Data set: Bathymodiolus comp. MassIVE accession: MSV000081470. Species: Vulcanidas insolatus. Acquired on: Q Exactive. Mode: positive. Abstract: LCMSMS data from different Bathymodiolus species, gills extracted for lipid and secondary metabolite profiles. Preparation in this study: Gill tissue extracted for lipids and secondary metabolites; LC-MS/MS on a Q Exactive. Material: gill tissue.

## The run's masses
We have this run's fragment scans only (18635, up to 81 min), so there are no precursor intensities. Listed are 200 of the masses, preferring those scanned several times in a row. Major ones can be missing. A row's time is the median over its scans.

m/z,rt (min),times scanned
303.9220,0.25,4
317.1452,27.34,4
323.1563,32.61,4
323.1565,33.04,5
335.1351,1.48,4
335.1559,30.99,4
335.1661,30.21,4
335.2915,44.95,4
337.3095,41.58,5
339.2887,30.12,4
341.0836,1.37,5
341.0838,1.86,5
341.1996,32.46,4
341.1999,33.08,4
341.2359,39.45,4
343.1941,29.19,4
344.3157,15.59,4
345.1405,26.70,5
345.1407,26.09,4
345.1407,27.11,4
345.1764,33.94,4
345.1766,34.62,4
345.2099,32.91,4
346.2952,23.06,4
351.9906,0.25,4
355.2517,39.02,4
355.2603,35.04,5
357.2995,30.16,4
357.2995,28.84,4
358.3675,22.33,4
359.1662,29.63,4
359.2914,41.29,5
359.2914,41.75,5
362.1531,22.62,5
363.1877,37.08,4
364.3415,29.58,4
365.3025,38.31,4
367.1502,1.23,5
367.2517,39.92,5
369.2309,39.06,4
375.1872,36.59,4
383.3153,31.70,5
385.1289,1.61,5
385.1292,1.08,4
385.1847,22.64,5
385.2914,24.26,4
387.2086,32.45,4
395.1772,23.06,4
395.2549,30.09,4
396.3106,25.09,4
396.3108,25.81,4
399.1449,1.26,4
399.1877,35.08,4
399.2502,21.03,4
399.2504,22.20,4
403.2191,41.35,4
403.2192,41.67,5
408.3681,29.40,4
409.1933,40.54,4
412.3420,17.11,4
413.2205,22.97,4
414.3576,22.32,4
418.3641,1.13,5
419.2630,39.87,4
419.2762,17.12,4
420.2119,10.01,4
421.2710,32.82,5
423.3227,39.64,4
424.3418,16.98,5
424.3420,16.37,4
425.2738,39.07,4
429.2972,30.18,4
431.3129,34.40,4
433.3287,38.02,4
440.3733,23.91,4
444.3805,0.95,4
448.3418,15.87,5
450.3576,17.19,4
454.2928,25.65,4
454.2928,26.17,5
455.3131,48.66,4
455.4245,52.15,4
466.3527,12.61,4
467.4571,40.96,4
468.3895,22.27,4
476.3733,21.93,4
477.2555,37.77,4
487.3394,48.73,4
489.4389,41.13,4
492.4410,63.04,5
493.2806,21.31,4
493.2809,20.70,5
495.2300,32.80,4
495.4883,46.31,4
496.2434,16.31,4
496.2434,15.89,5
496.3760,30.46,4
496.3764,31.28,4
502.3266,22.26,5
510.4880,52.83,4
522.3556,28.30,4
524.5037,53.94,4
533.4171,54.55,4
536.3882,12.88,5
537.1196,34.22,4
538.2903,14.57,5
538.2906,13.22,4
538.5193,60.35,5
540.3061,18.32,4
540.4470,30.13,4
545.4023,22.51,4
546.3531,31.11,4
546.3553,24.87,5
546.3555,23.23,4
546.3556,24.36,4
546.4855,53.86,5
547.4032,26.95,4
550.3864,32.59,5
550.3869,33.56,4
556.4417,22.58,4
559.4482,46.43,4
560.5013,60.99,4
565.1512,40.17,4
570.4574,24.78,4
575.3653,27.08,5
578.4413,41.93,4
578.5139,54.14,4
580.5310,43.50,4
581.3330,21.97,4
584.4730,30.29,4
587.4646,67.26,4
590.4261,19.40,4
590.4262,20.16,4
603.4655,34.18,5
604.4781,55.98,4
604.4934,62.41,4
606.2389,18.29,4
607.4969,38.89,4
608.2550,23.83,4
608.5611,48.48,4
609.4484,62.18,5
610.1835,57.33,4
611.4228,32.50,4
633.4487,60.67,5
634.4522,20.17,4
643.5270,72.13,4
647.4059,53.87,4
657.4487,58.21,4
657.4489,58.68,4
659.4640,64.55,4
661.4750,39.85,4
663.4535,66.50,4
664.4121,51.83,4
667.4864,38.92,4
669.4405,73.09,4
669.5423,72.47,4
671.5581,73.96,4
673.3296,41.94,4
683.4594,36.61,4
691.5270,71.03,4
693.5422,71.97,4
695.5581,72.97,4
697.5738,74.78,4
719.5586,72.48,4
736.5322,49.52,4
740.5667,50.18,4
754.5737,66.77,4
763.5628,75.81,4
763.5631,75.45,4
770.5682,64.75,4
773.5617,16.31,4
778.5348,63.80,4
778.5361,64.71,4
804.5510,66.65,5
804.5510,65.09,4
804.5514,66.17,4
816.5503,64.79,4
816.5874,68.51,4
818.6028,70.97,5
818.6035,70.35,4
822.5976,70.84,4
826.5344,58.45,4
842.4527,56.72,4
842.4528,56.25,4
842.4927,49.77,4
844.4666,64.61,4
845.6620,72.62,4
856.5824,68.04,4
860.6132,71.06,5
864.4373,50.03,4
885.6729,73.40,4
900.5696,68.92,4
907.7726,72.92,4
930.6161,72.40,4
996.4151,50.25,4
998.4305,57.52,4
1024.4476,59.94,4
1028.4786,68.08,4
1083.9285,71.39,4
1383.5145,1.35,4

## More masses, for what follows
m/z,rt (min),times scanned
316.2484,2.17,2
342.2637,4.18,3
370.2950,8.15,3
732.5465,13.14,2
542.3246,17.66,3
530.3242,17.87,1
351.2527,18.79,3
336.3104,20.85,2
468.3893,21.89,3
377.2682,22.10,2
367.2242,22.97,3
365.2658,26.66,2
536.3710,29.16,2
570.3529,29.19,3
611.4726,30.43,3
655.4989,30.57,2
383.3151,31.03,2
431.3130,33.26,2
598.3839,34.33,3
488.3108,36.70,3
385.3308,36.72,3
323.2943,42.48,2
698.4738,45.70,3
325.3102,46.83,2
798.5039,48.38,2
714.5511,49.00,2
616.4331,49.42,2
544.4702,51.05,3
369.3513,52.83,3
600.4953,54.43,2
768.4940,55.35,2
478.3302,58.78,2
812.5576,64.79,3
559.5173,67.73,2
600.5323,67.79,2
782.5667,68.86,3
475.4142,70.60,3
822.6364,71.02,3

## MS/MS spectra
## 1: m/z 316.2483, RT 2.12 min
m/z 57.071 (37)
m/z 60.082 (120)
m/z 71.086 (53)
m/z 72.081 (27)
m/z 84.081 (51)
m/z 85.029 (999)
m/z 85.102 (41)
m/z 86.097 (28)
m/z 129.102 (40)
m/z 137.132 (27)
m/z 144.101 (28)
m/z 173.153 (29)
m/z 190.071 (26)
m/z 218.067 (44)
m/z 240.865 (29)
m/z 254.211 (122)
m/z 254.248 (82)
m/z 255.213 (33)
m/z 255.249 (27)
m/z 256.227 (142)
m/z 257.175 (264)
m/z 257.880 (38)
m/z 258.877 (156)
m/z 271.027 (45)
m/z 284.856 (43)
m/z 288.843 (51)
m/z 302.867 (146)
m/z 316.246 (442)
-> Level 3: CAR 10:0 | C17H33NO4 | [M+H]+.
Fragment ions:
  316.246: C17H34NO4+ precursor
  257.175: C14H25O4+ (C3H9N lost)
  256.227: C15H30NO2+ (C2H4O2 lost)
  254.248: C16H32NO+ (CH2O3 lost)
  254.211: C15H28NO2+ (C2H6O2 lost)
  85.102: C6H13+
  85.029: C4H5O2+
  84.081: C5H10N+
  71.086: C5H11+
  60.082: C3H10N+

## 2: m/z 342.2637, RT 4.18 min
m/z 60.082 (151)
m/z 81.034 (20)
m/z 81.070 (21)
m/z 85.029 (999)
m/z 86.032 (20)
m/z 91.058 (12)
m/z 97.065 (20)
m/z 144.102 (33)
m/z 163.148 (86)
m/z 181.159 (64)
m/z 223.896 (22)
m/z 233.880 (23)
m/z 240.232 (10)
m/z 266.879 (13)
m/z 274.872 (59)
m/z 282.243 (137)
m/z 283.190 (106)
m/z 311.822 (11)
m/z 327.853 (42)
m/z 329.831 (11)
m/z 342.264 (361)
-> Lipid: CAR 12:1 (C19H35NO4, [M+H]+).
Fragment ions:
  342.264: C19H36NO4+ precursor
  283.190: C16H27O4+ (C3H9N lost)
  282.243: C17H32NO2+ (C2H4O2 lost)
  181.159: C12H21O+
  163.148: C12H19+
  85.029: C4H5O2+
  60.082: C3H10N+

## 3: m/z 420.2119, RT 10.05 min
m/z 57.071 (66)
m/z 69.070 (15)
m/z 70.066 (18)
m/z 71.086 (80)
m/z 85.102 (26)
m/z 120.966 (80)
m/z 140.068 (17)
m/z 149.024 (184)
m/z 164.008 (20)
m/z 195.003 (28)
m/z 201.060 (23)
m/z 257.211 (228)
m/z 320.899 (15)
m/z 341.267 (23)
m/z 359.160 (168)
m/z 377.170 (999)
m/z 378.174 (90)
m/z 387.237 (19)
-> Lipid LPE 12:0 (C17H36NO7P, [M+Na]+); chains and positions are not fixed.
Fragment ions:
  377.170: C15H31NaO7P+ (C2H5N lost)
  359.160: C15H29NaO6P+ (C2H7NO lost)
  257.211: C15H29O3+
  149.024: C8H5O3+
  71.086: C5H11+
  57.071: C4H9+

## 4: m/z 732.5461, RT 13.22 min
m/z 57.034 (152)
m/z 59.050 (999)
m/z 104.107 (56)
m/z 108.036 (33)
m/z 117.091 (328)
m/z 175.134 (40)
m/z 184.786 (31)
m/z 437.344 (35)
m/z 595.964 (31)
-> Best structure, with high confidence: PPG (12), CC(O)COC(C)COC(C)COC(C)COC(C)COC(C)COC(C)COC(C)COC(C)COC(C)COC(C)COC(C)CO (C36H74O13, [M+NH4]+).
Fragment ions:
  117.091: C6H13O2+
  59.050: C3H7O+
  57.034: C3H5O+
Structure candidates for C36H74O13 [M+NH4]+, most likely first:
  PPG (12), CC(O)COC(C)COC(C)COC(C)COC(C)COC(C)COC(C)COC(C)COC(C)COC(C)COC(C)COC(C)CO, p=0.93
  none of these, p=0.07

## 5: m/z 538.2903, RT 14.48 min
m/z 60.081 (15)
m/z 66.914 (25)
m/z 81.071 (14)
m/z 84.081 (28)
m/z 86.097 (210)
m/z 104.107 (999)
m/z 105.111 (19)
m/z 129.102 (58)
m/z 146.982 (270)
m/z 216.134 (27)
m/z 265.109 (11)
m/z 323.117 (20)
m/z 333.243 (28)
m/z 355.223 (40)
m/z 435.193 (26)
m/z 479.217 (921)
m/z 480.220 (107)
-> A weak lead: LPC 18:4, C26H46NO7P, [M+Na]+.
Fragment ions:
  146.982: C2H5NaO4P+
  104.107: C5H14NO+
  86.097: C5H12N+

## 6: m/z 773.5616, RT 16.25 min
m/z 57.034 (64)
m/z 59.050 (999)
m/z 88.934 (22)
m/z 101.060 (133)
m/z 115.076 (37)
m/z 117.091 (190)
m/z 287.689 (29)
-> [M+H]+ of C39H80O14, probably CC(O)COC(C)COC(C)COC(C)COC(C)COC(C)COC(C)COC(C)COC(C)COC(C)COC(C)COC(C)COC(C)CO. Class: Organooxygen compounds.
Fragment ions:
  117.091: C6H13O2+
  101.060: C5H9O2+
  59.050: C3H7O+
  57.034: C3H5O+
Structure candidates for C39H80O14 [M+H]+, most likely first:
  CC(O)COC(C)COC(C)COC(C)COC(C)COC(C)COC(C)COC(C)COC(C)COC(C)COC(C)COC(C)COC(C)CO, p=0.77
  none of these, p=0.23

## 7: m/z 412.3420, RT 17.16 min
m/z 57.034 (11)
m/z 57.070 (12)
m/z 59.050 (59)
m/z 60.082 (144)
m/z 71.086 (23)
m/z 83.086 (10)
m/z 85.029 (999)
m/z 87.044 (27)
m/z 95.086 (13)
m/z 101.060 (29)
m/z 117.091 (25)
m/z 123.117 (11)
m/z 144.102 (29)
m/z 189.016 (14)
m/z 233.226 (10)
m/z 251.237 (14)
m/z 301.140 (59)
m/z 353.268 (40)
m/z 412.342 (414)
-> acylcarnitine; CAR 17:1; C24H45NO4; [M+H]+.
Fragment ions:
  412.342: C24H46NO4+ precursor
  85.029: C4H5O2+
  60.082: C3H10N+
  59.050: C3H7O+

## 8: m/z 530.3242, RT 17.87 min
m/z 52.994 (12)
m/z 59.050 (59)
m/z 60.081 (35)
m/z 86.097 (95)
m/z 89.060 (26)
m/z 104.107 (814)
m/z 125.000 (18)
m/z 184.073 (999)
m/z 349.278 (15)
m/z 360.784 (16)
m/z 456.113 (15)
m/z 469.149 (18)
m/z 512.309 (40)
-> [M+H]+ of LPC 19:4, C27H48NO7P (rule-based lipid annotation).
Fragment ions:
  184.073: C5H15NO4P+
  104.107: C5H14NO+
  86.097: C5H12N+
  59.050: C3H7O+

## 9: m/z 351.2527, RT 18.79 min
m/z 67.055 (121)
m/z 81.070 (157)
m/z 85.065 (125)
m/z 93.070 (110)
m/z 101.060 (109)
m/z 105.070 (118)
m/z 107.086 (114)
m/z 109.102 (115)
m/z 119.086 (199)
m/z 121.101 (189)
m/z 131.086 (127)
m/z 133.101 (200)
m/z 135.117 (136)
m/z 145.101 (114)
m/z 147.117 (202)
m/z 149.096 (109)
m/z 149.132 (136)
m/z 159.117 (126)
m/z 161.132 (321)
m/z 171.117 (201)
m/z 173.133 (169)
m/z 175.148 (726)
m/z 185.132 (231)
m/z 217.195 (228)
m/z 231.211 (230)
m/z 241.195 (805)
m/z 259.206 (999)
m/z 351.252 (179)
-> Likely the lipid MG 18:4 (C21H34O4, [M+H]+).
Fragment ions:
  351.252: C21H35O4+ precursor
  259.206: C18H27O+ (C3H8O3 lost)
  241.195: C18H25+
  231.211: C17H27+
  217.195: C16H25+
  185.132: C14H17+
  175.148: C13H19+
  173.133: C13H17+
  171.117: C13H15+
  161.132: C12H17+
  159.117: C12H15+
  149.132: C11H17+
  149.096: C10H13O+
  147.117: C11H15+
  145.101: C11H13+
  135.117: C10H15+
  133.101: C10H13+
  131.086: C10H11+
  121.101: C9H13+
  119.086: C9H11+
  109.102: C8H13+
  107.086: C8H11+
  105.070: C8H9+
  101.060: C5H9O2+
  93.070: C7H9+
  85.065: C5H9O+
  81.070: C6H9+
  67.055: C5H7+

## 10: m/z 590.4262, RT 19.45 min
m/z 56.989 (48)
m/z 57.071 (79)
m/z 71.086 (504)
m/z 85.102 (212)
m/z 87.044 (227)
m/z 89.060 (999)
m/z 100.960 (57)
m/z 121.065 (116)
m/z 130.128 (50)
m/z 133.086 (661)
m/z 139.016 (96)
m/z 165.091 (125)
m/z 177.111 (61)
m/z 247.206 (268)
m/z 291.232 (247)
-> Tentatively CCCCCCCCCc1ccc(OCCOCCOCCOCCOCCOCCOCCOCCO)cc1 or a related isomer (C31H56O9, [M+NH4]+). Class: Phenol ethers.
Fragment ions:
  247.206: C17H27O+
  165.091: C10H13O2+
  121.065: C8H9O+
  87.044: C4H7O2+
  85.102: C6H13+
  71.086: C5H11+
  57.071: C4H9+
Structure candidates for C31H56O9 [M+NH4]+, most likely first:
  CCCCCCCCCc1ccc(OCCOCCOCCOCCOCCOCCOCCOCCO)cc1, p=0.42
  CCCCCCC(C)(C)c1ccc(OCCOCCOCCOCCOCCOCCOCCOCCO)cc1, p=0.07
  CCC(C)CCC(CC)c1ccc(OCCOCCOCCOCCOCCOCCOCCOCCO)cc1, p=0.03
  none of these, p=0.48

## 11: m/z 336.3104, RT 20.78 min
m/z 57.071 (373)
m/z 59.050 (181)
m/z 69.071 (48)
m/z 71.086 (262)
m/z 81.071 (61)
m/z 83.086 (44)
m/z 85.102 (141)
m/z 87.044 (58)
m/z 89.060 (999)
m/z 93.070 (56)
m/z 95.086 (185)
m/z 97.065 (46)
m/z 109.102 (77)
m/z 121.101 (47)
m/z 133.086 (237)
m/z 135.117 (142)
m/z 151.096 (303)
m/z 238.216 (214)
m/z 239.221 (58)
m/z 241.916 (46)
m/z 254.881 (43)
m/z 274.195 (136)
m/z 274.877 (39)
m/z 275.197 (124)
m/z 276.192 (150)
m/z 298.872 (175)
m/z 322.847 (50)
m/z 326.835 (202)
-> Likely Triethylene Glycol Monododecyl Ether, CCCCCCCCCCCCOCCOCCOCCO or a close isomer (C18H38O4, [M+NH4]+). Class: Organooxygen compounds.
Fragment ions:
  151.096: C6H15O4+
  135.117: C10H15+
  121.101: C9H13+
  109.102: C8H13+
  97.065: C6H9O+
  95.086: C7H11+
  93.070: C7H9+
  87.044: C4H7O2+
  85.102: C6H13+
  83.086: C6H11+
  81.071: C6H9+
  71.086: C5H11+
  69.071: C5H9+
  59.050: C3H7O+
  57.071: C4H9+
Structure candidates for C18H38O4 [M+NH4]+, most likely first:
  Triethylene Glycol Monododecyl Ether, CCCCCCCCCCCCOCCOCCOCCO, p=0.43
  none of these, p=0.57

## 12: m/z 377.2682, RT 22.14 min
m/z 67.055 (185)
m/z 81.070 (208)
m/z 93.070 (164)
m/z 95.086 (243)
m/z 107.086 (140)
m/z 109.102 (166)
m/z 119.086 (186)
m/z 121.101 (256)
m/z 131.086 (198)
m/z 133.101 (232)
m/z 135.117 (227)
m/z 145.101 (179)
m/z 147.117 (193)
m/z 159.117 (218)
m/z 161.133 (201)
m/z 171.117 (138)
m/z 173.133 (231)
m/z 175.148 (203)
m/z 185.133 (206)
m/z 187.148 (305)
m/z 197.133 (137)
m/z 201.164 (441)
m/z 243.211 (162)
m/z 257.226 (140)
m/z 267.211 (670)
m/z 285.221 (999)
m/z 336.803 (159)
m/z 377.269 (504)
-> Likely the lipid MG 20:5 (C23H36O4, [M+H]+).
Fragment ions:
  377.269: C23H37O4+ precursor
  285.221: C20H29O+ (C3H8O3 lost)
  267.211: C20H27+
  257.226: C19H29+
  243.211: C18H27+
  201.164: C15H21+
  197.133: C15H17+
  187.148: C14H19+
  185.133: C14H17+
  175.148: C13H19+
  173.133: C13H17+
  171.117: C13H15+
  161.133: C12H17+
  159.117: C12H15+
  147.117: C11H15+
  145.101: C11H13+
  135.117: C10H15+
  133.101: C10H13+
  131.086: C10H11+
  121.101: C9H13+
  119.086: C9H11+
  109.102: C8H13+
  107.086: C8H11+
  95.086: C7H11+
  93.070: C7H9+
  81.070: C6H9+
  67.055: C5H7+

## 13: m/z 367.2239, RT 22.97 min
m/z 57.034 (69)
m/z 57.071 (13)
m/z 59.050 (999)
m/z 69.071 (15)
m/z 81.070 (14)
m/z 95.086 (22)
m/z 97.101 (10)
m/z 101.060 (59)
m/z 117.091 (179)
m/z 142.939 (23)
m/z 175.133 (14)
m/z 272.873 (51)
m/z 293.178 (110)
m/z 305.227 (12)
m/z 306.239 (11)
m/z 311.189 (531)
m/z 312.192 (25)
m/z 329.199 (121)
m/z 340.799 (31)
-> Likely the lipid MG 16:1 (C19H36O4, [M+K]+). This ion alone may not settle the call.
Fragment ions:
  117.091: C6H13O2+
  101.060: C5H9O2+
  59.050: C3H7O+
  57.034: C3H5O+

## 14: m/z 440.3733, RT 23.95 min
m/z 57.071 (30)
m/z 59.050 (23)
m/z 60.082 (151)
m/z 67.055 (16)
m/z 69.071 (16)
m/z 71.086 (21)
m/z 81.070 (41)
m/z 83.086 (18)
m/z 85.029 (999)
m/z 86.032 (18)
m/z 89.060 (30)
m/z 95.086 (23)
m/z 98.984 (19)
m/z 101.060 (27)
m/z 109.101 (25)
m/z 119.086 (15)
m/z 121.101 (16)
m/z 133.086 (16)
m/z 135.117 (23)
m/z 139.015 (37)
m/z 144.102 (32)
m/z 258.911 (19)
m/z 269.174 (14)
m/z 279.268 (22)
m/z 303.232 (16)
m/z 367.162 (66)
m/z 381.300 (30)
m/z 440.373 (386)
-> [M+H]+ of CAR 19:1, C26H49NO4 (rule-based lipid annotation). The chain is known only by its carbons and double bonds.
Fragment ions:
  440.373: C26H50NO4+ precursor
  85.029: C4H5O2+
  81.070: C6H9+
  60.082: C3H10N+

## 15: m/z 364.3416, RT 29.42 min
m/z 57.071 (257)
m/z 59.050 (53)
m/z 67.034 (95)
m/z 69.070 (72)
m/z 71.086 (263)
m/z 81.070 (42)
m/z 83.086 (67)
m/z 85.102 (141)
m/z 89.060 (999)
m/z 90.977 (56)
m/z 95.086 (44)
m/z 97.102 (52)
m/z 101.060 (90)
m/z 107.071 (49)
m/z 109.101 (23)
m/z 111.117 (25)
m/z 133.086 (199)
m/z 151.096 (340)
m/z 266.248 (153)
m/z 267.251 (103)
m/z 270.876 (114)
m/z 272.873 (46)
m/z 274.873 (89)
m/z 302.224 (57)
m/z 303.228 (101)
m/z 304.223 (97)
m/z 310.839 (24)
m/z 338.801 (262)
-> Tentatively 2-[2-(2-tetradecoxyethoxy)ethoxy]ethanol, CCCCCCCCCCCCCCOCCOCCOCCO or a related isomer (C20H42O4, [M+NH4]+). Class: Organooxygen compounds.
Fragment ions:
  266.248: C17H32NO+
  151.096: C6H15O4+
  107.071: C4H11O3+
  101.060: C5H9O2+
  97.102: C7H13+
  95.086: C7H11+
  85.102: C6H13+
  83.086: C6H11+
  81.070: C6H9+
  71.086: C5H11+
  69.070: C5H9+
  59.050: C3H7O+
  57.071: C4H9+

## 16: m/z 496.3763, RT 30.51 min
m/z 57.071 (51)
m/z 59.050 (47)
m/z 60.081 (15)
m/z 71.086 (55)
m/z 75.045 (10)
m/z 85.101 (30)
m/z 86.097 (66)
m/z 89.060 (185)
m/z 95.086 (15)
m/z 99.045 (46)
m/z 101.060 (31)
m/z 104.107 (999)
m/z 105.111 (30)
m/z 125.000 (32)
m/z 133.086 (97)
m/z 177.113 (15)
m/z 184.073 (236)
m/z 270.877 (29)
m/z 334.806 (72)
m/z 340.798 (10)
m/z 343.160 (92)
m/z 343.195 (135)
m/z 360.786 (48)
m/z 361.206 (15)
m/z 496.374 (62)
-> A weak lead: LPC O-17:0, C25H54NO6P, [M+H]+.
Fragment ions:
  496.374: C25H55NO6P+ precursor
  184.073: C5H15NO4P+
  104.107: C5H14NO+
  99.045: C5H7O2+
  86.097: C5H12N+
  71.086: C5H11+
  59.050: C3H7O+
  57.071: C4H9+

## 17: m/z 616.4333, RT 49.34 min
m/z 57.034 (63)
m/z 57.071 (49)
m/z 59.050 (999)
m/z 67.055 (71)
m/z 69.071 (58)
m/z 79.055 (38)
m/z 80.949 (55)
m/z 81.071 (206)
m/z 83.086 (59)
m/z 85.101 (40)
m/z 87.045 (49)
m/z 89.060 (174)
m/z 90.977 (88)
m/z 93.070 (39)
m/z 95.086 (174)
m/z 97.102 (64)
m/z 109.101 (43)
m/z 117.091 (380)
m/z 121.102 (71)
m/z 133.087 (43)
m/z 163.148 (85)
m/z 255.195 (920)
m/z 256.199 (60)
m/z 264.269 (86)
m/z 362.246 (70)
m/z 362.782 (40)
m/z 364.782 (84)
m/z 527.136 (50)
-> A weak lead: PE 28:1, C33H64NO8P, [M+H-H2O]+. This ion alone may not settle the call.
Fragment ions:
  362.246: C18H37NO4P+
  264.269: C18H34N+
  255.195: C15H27O3+
  163.148: C12H19+
  121.102: C9H13+
  117.091: C6H13O2+
  109.101: C8H13+
  97.102: C7H13+
  95.086: C7H11+
  87.045: C4H7O2+
  85.101: C6H13+
  83.086: C6H11+
  81.071: C6H9+
  69.071: C5H9+
  67.055: C5H7+
  59.050: C3H7O+
  57.071: C4H9+
  57.034: C3H5O+

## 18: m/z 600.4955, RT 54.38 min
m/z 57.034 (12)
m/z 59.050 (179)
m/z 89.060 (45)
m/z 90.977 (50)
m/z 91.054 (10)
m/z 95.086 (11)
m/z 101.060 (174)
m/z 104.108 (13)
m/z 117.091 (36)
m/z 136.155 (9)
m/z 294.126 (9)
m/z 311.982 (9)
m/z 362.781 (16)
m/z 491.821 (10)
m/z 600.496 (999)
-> Likely the lipid Cer 36:3;O3 (C36H67NO4, [M+Na]+). This ion alone may not settle the call.
Fragment ions:
  600.496: C36H67NNaO4+ precursor
  117.091: C6H13O2+
  104.108: C5H14NO+
  101.060: C5H9O2+
  95.086: C7H11+
  91.054: C7H7+
  59.050: C3H7O+
  57.034: C3H5O+

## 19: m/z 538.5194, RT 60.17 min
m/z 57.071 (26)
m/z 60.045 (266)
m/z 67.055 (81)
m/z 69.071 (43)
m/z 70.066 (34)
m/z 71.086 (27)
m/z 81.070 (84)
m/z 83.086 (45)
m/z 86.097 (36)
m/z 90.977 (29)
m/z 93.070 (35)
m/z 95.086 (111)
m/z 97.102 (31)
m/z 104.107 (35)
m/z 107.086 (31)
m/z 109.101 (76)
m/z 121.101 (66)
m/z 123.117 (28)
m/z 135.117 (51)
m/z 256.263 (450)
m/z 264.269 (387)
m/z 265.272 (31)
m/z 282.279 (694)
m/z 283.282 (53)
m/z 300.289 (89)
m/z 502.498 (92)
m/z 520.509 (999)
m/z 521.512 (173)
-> Cer 18:1;O2/16:0, C34H67NO3, [M+H]+; ceramide by its class-specific fragments.
Fragment ions:
  520.509: C34H66NO2+ (H2O lost)
  264.269: C18H34N+
  256.263: C16H34NO+
  135.117: C10H15+
  121.101: C9H13+
  109.101: C8H13+
  95.086: C7H11+
  83.086: C6H11+
  81.070: C6H9+
  69.071: C5H9+
  67.055: C5H7+
  60.045: C2H6NO+

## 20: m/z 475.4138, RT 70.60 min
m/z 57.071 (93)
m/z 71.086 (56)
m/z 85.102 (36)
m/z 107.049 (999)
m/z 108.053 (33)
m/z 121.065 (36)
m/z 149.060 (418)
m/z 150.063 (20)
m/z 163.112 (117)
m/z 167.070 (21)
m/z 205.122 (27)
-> Likely octadecyl 3-(3-tert-butyl-4-hydroxyphenyl)propanoate, CCCCCCCCCCCCCCCCCCOC(=O)CCc1ccc(O)c(C(C)(C)C)c1 or a close isomer (C31H54O3, [M+H]+). Class: Fatty Acyls.
Fragment ions:
  163.112: C11H15O+
  149.060: C9H9O2+
  107.049: C7H7O+
  71.086: C5H11+
  57.071: C4H9+

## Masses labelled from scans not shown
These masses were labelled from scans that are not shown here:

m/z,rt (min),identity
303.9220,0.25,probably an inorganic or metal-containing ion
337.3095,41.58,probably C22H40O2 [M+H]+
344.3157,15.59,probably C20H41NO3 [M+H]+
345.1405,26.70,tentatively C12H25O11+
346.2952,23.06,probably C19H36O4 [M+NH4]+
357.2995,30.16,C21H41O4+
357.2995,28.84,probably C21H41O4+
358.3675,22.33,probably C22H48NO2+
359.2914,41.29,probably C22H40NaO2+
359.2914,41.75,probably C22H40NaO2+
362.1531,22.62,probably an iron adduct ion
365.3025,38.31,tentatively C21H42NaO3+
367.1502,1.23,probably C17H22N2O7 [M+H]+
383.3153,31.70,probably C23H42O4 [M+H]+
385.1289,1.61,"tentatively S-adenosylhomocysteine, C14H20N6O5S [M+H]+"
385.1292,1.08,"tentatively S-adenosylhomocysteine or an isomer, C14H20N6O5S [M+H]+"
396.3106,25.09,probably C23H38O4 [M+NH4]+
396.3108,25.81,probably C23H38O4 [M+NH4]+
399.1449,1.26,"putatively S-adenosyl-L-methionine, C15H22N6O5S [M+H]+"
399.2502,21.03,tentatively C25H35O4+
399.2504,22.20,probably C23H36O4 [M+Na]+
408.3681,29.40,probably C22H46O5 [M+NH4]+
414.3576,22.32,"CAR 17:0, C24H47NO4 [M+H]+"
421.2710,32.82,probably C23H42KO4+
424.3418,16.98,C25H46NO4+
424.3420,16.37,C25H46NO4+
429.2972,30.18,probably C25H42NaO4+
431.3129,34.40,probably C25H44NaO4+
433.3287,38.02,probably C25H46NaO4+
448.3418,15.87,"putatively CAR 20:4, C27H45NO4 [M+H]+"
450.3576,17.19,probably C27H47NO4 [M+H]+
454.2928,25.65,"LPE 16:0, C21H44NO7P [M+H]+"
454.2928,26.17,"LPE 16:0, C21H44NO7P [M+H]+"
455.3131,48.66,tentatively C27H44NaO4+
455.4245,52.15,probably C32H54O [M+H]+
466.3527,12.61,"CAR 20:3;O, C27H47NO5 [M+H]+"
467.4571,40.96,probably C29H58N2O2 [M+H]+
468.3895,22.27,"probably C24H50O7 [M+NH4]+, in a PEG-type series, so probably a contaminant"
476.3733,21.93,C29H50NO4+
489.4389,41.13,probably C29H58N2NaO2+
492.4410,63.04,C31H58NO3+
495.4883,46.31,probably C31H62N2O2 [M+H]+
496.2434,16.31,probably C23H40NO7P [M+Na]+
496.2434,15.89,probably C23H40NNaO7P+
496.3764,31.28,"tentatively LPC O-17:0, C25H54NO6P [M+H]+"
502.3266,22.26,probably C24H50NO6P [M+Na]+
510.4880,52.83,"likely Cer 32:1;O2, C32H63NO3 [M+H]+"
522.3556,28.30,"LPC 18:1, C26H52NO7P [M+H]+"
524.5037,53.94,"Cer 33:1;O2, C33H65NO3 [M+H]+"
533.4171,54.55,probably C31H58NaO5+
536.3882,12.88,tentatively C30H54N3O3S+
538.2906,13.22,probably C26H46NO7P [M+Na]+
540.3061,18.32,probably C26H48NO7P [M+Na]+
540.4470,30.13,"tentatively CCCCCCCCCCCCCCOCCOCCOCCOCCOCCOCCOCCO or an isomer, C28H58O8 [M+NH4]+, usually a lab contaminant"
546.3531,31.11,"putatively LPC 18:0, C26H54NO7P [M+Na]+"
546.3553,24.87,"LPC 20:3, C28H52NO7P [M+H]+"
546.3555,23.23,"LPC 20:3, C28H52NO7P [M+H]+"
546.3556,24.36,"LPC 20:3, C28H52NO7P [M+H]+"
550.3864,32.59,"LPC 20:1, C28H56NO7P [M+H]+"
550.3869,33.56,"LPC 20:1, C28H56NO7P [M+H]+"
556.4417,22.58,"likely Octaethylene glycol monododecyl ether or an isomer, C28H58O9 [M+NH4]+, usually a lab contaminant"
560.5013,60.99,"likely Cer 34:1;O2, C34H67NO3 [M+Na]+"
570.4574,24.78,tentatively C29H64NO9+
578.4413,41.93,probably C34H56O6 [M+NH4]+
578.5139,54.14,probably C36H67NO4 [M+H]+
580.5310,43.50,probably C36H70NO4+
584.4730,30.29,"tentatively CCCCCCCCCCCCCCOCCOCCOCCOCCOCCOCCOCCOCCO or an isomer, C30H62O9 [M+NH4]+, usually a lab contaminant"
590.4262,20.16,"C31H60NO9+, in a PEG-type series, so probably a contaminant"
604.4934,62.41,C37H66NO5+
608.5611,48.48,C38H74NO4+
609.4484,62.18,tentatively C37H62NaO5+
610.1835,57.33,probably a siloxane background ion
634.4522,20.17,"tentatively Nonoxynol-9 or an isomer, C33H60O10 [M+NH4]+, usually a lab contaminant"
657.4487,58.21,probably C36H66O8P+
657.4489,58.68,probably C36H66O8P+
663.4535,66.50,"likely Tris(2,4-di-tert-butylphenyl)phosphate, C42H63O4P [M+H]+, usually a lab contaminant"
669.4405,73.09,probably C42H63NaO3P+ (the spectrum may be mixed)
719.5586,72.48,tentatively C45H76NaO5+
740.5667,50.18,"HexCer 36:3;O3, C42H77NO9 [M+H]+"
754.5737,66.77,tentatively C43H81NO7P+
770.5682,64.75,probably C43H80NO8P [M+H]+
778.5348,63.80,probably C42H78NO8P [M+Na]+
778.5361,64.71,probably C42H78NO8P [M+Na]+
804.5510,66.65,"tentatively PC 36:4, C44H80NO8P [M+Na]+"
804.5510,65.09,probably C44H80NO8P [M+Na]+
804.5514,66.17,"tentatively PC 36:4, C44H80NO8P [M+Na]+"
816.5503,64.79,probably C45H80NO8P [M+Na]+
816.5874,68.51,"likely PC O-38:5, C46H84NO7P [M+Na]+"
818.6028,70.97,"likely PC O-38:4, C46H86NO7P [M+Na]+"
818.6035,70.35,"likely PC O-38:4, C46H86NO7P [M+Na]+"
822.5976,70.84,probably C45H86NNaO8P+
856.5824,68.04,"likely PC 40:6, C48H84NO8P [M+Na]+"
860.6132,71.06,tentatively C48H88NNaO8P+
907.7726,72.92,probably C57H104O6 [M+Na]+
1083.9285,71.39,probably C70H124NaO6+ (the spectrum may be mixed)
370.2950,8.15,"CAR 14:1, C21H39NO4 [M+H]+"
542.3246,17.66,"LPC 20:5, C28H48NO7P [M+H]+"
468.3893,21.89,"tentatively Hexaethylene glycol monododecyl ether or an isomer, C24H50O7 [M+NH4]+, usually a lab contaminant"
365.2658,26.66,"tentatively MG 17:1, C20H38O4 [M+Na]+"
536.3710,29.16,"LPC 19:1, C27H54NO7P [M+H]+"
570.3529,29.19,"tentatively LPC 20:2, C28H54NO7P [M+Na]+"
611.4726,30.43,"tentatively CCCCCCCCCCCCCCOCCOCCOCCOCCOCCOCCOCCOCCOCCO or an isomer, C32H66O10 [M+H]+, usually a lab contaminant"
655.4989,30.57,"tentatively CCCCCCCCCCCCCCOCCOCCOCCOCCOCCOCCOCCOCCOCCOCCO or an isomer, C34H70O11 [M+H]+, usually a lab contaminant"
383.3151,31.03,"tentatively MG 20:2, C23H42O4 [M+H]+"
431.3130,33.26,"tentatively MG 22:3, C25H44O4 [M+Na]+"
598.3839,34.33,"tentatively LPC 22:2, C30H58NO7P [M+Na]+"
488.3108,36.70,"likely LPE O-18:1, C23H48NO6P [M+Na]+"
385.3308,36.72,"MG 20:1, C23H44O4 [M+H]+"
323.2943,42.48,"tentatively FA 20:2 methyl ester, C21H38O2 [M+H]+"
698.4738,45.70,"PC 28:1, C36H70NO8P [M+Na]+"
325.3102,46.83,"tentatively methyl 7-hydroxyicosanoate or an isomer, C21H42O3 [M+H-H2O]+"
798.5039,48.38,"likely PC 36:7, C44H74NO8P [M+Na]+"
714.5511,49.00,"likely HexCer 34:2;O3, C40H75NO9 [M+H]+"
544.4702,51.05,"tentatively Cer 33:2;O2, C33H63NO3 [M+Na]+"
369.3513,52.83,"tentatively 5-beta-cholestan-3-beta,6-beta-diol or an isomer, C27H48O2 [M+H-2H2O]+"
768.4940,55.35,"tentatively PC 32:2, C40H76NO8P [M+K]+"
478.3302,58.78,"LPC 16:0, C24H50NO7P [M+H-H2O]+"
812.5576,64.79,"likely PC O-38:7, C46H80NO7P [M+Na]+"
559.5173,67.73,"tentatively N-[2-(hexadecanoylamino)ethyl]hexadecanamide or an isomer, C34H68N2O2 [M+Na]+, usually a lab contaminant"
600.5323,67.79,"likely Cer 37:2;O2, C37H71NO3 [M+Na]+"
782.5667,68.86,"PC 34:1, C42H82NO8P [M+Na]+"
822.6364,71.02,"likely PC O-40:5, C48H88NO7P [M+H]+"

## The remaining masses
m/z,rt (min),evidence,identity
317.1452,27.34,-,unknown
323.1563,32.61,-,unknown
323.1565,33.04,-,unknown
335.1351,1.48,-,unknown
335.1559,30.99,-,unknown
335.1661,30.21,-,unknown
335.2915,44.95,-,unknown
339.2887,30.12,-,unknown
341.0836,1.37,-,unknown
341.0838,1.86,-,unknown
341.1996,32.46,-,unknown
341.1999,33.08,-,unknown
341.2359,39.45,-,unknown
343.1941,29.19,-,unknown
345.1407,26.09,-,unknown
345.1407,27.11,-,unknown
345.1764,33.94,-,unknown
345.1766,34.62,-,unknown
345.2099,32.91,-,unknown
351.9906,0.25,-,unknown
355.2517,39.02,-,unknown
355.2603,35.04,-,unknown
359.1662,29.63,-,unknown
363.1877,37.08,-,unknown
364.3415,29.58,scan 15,"tentatively 2-[2-(2-tetradecoxyethoxy)ethoxy]ethanol or an isomer, C20H42O4 [M+NH4]+, usually a lab contaminant"
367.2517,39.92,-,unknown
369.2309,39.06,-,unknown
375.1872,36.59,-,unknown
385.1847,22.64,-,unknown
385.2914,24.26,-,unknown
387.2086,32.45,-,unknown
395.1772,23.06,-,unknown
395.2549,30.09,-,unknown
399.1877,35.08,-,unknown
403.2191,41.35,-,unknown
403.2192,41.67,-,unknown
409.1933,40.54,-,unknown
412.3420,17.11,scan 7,"CAR 17:1, C24H45NO4 [M+H]+"
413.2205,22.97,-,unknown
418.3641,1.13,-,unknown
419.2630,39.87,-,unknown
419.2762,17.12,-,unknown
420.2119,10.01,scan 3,"LPE 12:0, C17H36NO7P [M+Na]+, often an added standard"
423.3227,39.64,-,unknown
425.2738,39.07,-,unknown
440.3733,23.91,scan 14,"CAR 19:1, C26H49NO4 [M+H]+"
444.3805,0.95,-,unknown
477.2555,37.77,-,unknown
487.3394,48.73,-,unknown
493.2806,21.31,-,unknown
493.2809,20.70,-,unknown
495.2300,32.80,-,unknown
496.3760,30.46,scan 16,"tentatively LPC O-17:0, C25H54NO6P [M+H]+"
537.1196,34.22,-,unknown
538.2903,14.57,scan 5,"tentatively LPC 18:4, C26H46NO7P [M+Na]+"
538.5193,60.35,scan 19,"Cer 18:1;O2/16:0, C34H67NO3 [M+H]+"
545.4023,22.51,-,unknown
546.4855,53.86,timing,probably [M+Na]+ of the molecule that gives 524.5037 (Cer 33:1;O2)
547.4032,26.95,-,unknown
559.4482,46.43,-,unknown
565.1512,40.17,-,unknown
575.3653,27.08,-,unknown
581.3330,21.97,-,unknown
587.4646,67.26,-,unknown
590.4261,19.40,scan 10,"tentatively CCCCCCCCCc1ccc(OCCOCCOCCOCCOCCOCCOCCOCCO)cc1 or an isomer, C31H56O9 [M+NH4]+, usually a lab contaminant"
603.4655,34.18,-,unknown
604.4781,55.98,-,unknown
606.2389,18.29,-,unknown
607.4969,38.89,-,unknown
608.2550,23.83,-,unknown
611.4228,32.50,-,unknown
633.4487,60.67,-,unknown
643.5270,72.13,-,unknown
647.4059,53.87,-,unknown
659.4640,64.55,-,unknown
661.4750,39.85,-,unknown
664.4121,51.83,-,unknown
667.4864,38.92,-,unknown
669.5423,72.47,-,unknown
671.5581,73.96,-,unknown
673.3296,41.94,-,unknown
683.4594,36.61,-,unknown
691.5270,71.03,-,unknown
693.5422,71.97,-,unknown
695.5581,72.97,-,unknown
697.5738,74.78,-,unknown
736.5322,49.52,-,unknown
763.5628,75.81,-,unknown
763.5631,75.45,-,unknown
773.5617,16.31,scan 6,"likely CC(O)COC(C)COC(C)COC(C)COC(C)COC(C)COC(C)COC(C)COC(C)COC(C)COC(C)COC(C)COC(C)CO, C39H80O14 [M+H]+, usually a lab contaminant"
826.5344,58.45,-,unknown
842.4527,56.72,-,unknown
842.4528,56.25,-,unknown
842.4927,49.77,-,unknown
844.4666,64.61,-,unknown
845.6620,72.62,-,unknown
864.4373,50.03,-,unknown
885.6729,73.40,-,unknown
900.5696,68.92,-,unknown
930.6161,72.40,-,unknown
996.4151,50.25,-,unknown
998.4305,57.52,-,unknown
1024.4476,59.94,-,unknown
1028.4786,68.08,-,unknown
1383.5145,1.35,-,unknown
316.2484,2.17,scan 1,"CAR 10:0, C17H33NO4 [M+H]+"
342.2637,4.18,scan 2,"CAR 12:1, C19H35NO4 [M+H]+"
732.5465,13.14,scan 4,"PPG (12), C36H74O13 [M+NH4]+, usually a lab contaminant"
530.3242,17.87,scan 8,"LPC 19:4, C27H48NO7P [M+H]+"
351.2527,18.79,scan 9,"likely MG 18:4, C21H34O4 [M+H]+"
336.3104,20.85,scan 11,"likely Triethylene Glycol Monododecyl Ether or an isomer, C18H38O4 [M+NH4]+, usually a lab contaminant"
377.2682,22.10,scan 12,"likely MG 20:5, C23H36O4 [M+H]+"
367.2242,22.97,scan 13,"likely MG 16:1, C19H36O4 [M+K]+"
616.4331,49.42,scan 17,"tentatively PE 28:1, C33H64NO8P [M+H-H2O]+"
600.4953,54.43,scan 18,"likely Cer 36:3;O3, C36H67NO4 [M+Na]+"
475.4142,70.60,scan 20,"likely octadecyl 3-(3-tert-butyl-4-hydroxyphenyl)propanoate or an isomer, C31H54O3 [M+H]+, usually a lab contaminant"

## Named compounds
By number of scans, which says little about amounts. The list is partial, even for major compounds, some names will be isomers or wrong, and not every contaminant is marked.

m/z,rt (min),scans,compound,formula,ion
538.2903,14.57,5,tentatively LPC 18:4,C26H46NO7P,[M+Na]+
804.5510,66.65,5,tentatively PC 36:4,C44H80NO8P,[M+Na]+
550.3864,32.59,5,LPC 20:1,C28H56NO7P,[M+H]+
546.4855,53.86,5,Cer 33:1;O2,C33H65NO3,probably [M+Na]+
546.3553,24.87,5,LPC 20:3,C28H52NO7P,[M+H]+
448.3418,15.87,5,putatively CAR 20:4,C27H45NO4,[M+H]+
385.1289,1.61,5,tentatively S-adenosylhomocysteine,C14H20N6O5S,[M+H]+
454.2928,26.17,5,LPE 16:0,C21H44NO7P,[M+H]+
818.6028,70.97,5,likely PC O-38:4,C46H86NO7P,[M+Na]+
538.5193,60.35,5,Cer 18:1;O2/16:0,C34H67NO3,[M+H]+
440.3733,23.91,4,CAR 19:1,C26H49NO4,[M+H]+
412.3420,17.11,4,CAR 17:1,C24H45NO4,[M+H]+
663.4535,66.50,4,"likely Tris(2,4-di-tert-butylphenyl)phosphate, usually a lab contaminant",C42H63O4P,[M+H]+
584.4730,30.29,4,"tentatively CCCCCCCCCCCCCCOCCOCCOCCOCCOCCOCCOCCOCCO or an isomer, usually a lab contaminant",C30H62O9,[M+NH4]+
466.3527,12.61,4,CAR 20:3;O,C27H47NO5,[M+H]+
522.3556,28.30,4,LPC 18:1,C26H52NO7P,[M+H]+
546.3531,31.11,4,putatively LPC 18:0,C26H54NO7P,[M+Na]+
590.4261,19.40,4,"tentatively CCCCCCCCCc1ccc(OCCOCCOCCOCCOCCOCCOCCOCCO)cc1 or an isomer, usually a lab contaminant",C31H56O9,[M+NH4]+
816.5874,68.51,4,likely PC O-38:5,C46H84NO7P,[M+Na]+
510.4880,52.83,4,likely Cer 32:1;O2,C32H63NO3,[M+H]+
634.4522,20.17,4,"tentatively Nonoxynol-9 or an isomer, usually a lab contaminant",C33H60O10,[M+NH4]+
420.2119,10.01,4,"LPE 12:0, often an added standard",C17H36NO7P,[M+Na]+
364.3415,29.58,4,"tentatively 2-[2-(2-tetradecoxyethoxy)ethoxy]ethanol or an isomer, usually a lab contaminant",C20H42O4,[M+NH4]+
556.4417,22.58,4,"likely Octaethylene glycol monododecyl ether or an isomer, usually a lab contaminant",C28H58O9,[M+NH4]+
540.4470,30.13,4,"tentatively CCCCCCCCCCCCCCOCCOCCOCCOCCOCCOCCOCCO or an isomer, usually a lab contaminant",C28H58O8,[M+NH4]+
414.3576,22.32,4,CAR 17:0,C24H47NO4,[M+H]+
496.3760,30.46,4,tentatively LPC O-17:0,C25H54NO6P,[M+H]+
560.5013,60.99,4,likely Cer 34:1;O2,C34H67NO3,[M+Na]+
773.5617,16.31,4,"likely CC(O)COC(C)COC(C)COC(C)COC(C)COC(C)COC(C)COC(C)COC(C)COC(C)COC(C)COC(C)COC(C)CO, usually a lab contaminant",C39H80O14,[M+H]+
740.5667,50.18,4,HexCer 36:3;O3,C42H77NO9,[M+H]+
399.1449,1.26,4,putatively S-adenosyl-L-methionine,C15H22N6O5S,[M+H]+
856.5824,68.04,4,likely PC 40:6,C48H84NO8P,[M+Na]+
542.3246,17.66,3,LPC 20:5,C28H48NO7P,[M+H]+
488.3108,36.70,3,likely LPE O-18:1,C23H48NO6P,[M+Na]+
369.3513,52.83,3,"tentatively 5-beta-cholestan-3-beta,6-beta-diol or an isomer",C27H48O2,[M+H-2H2O]+
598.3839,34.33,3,tentatively LPC 22:2,C30H58NO7P,[M+Na]+
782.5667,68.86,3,PC 34:1,C42H82NO8P,[M+Na]+
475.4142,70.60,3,"likely octadecyl 3-(3-tert-butyl-4-hydroxyphenyl)propanoate or an isomer, usually a lab contaminant",C31H54O3,[M+H]+
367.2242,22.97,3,likely MG 16:1,C19H36O4,[M+K]+
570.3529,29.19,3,tentatively LPC 20:2,C28H54NO7P,[M+Na]+
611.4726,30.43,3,"tentatively CCCCCCCCCCCCCCOCCOCCOCCOCCOCCOCCOCCOCCOCCO or an isomer, usually a lab contaminant",C32H66O10,[M+H]+
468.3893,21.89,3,"tentatively Hexaethylene glycol monododecyl ether or an isomer, usually a lab contaminant",C24H50O7,[M+NH4]+
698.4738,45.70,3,PC 28:1,C36H70NO8P,[M+Na]+
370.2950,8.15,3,CAR 14:1,C21H39NO4,[M+H]+
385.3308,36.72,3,MG 20:1,C23H44O4,[M+H]+
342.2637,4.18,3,CAR 12:1,C19H35NO4,[M+H]+
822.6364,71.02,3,likely PC O-40:5,C48H88NO7P,[M+H]+
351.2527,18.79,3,likely MG 18:4,C21H34O4,[M+H]+
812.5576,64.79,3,likely PC O-38:7,C46H80NO7P,[M+Na]+
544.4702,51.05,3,tentatively Cer 33:2;O2,C33H63NO3,[M+Na]+
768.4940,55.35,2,tentatively PC 32:2,C40H76NO8P,[M+K]+
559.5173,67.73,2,"tentatively N-[2-(hexadecanoylamino)ethyl]hexadecanamide or an isomer, usually a lab contaminant",C34H68N2O2,[M+Na]+
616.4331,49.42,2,tentatively PE 28:1,C33H64NO8P,[M+H-H2O]+
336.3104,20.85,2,"likely Triethylene Glycol Monododecyl Ether or an isomer, usually a lab contaminant",C18H38O4,[M+NH4]+
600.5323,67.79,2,likely Cer 37:2;O2,C37H71NO3,[M+Na]+
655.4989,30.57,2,"tentatively CCCCCCCCCCCCCCOCCOCCOCCOCCOCCOCCOCCOCCOCCOCCO or an isomer, usually a lab contaminant",C34H70O11,[M+H]+
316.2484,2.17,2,CAR 10:0,C17H33NO4,[M+H]+
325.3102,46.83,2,tentatively methyl 7-hydroxyicosanoate or an isomer,C21H42O3,[M+H-H2O]+
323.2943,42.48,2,tentatively FA 20:2 methyl ester,C21H38O2,[M+H]+
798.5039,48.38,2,likely PC 36:7,C44H74NO8P,[M+Na]+
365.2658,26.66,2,tentatively MG 17:1,C20H38O4,[M+Na]+
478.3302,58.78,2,LPC 16:0,C24H50NO7P,[M+H-H2O]+
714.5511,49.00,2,likely HexCer 34:2;O3,C40H75NO9,[M+H]+
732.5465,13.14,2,"PPG (12), usually a lab contaminant",C36H74O13,[M+NH4]+
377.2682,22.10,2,likely MG 20:5,C23H36O4,[M+H]+
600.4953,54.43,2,likely Cer 36:3;O3,C36H67NO4,[M+Na]+
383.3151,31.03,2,tentatively MG 20:2,C23H42O4,[M+H]+
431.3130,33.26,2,tentatively MG 22:3,C25H44O4,[M+Na]+
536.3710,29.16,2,LPC 19:1,C27H54NO7P,[M+H]+
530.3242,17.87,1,LPC 19:4,C27H48NO7P,[M+H]+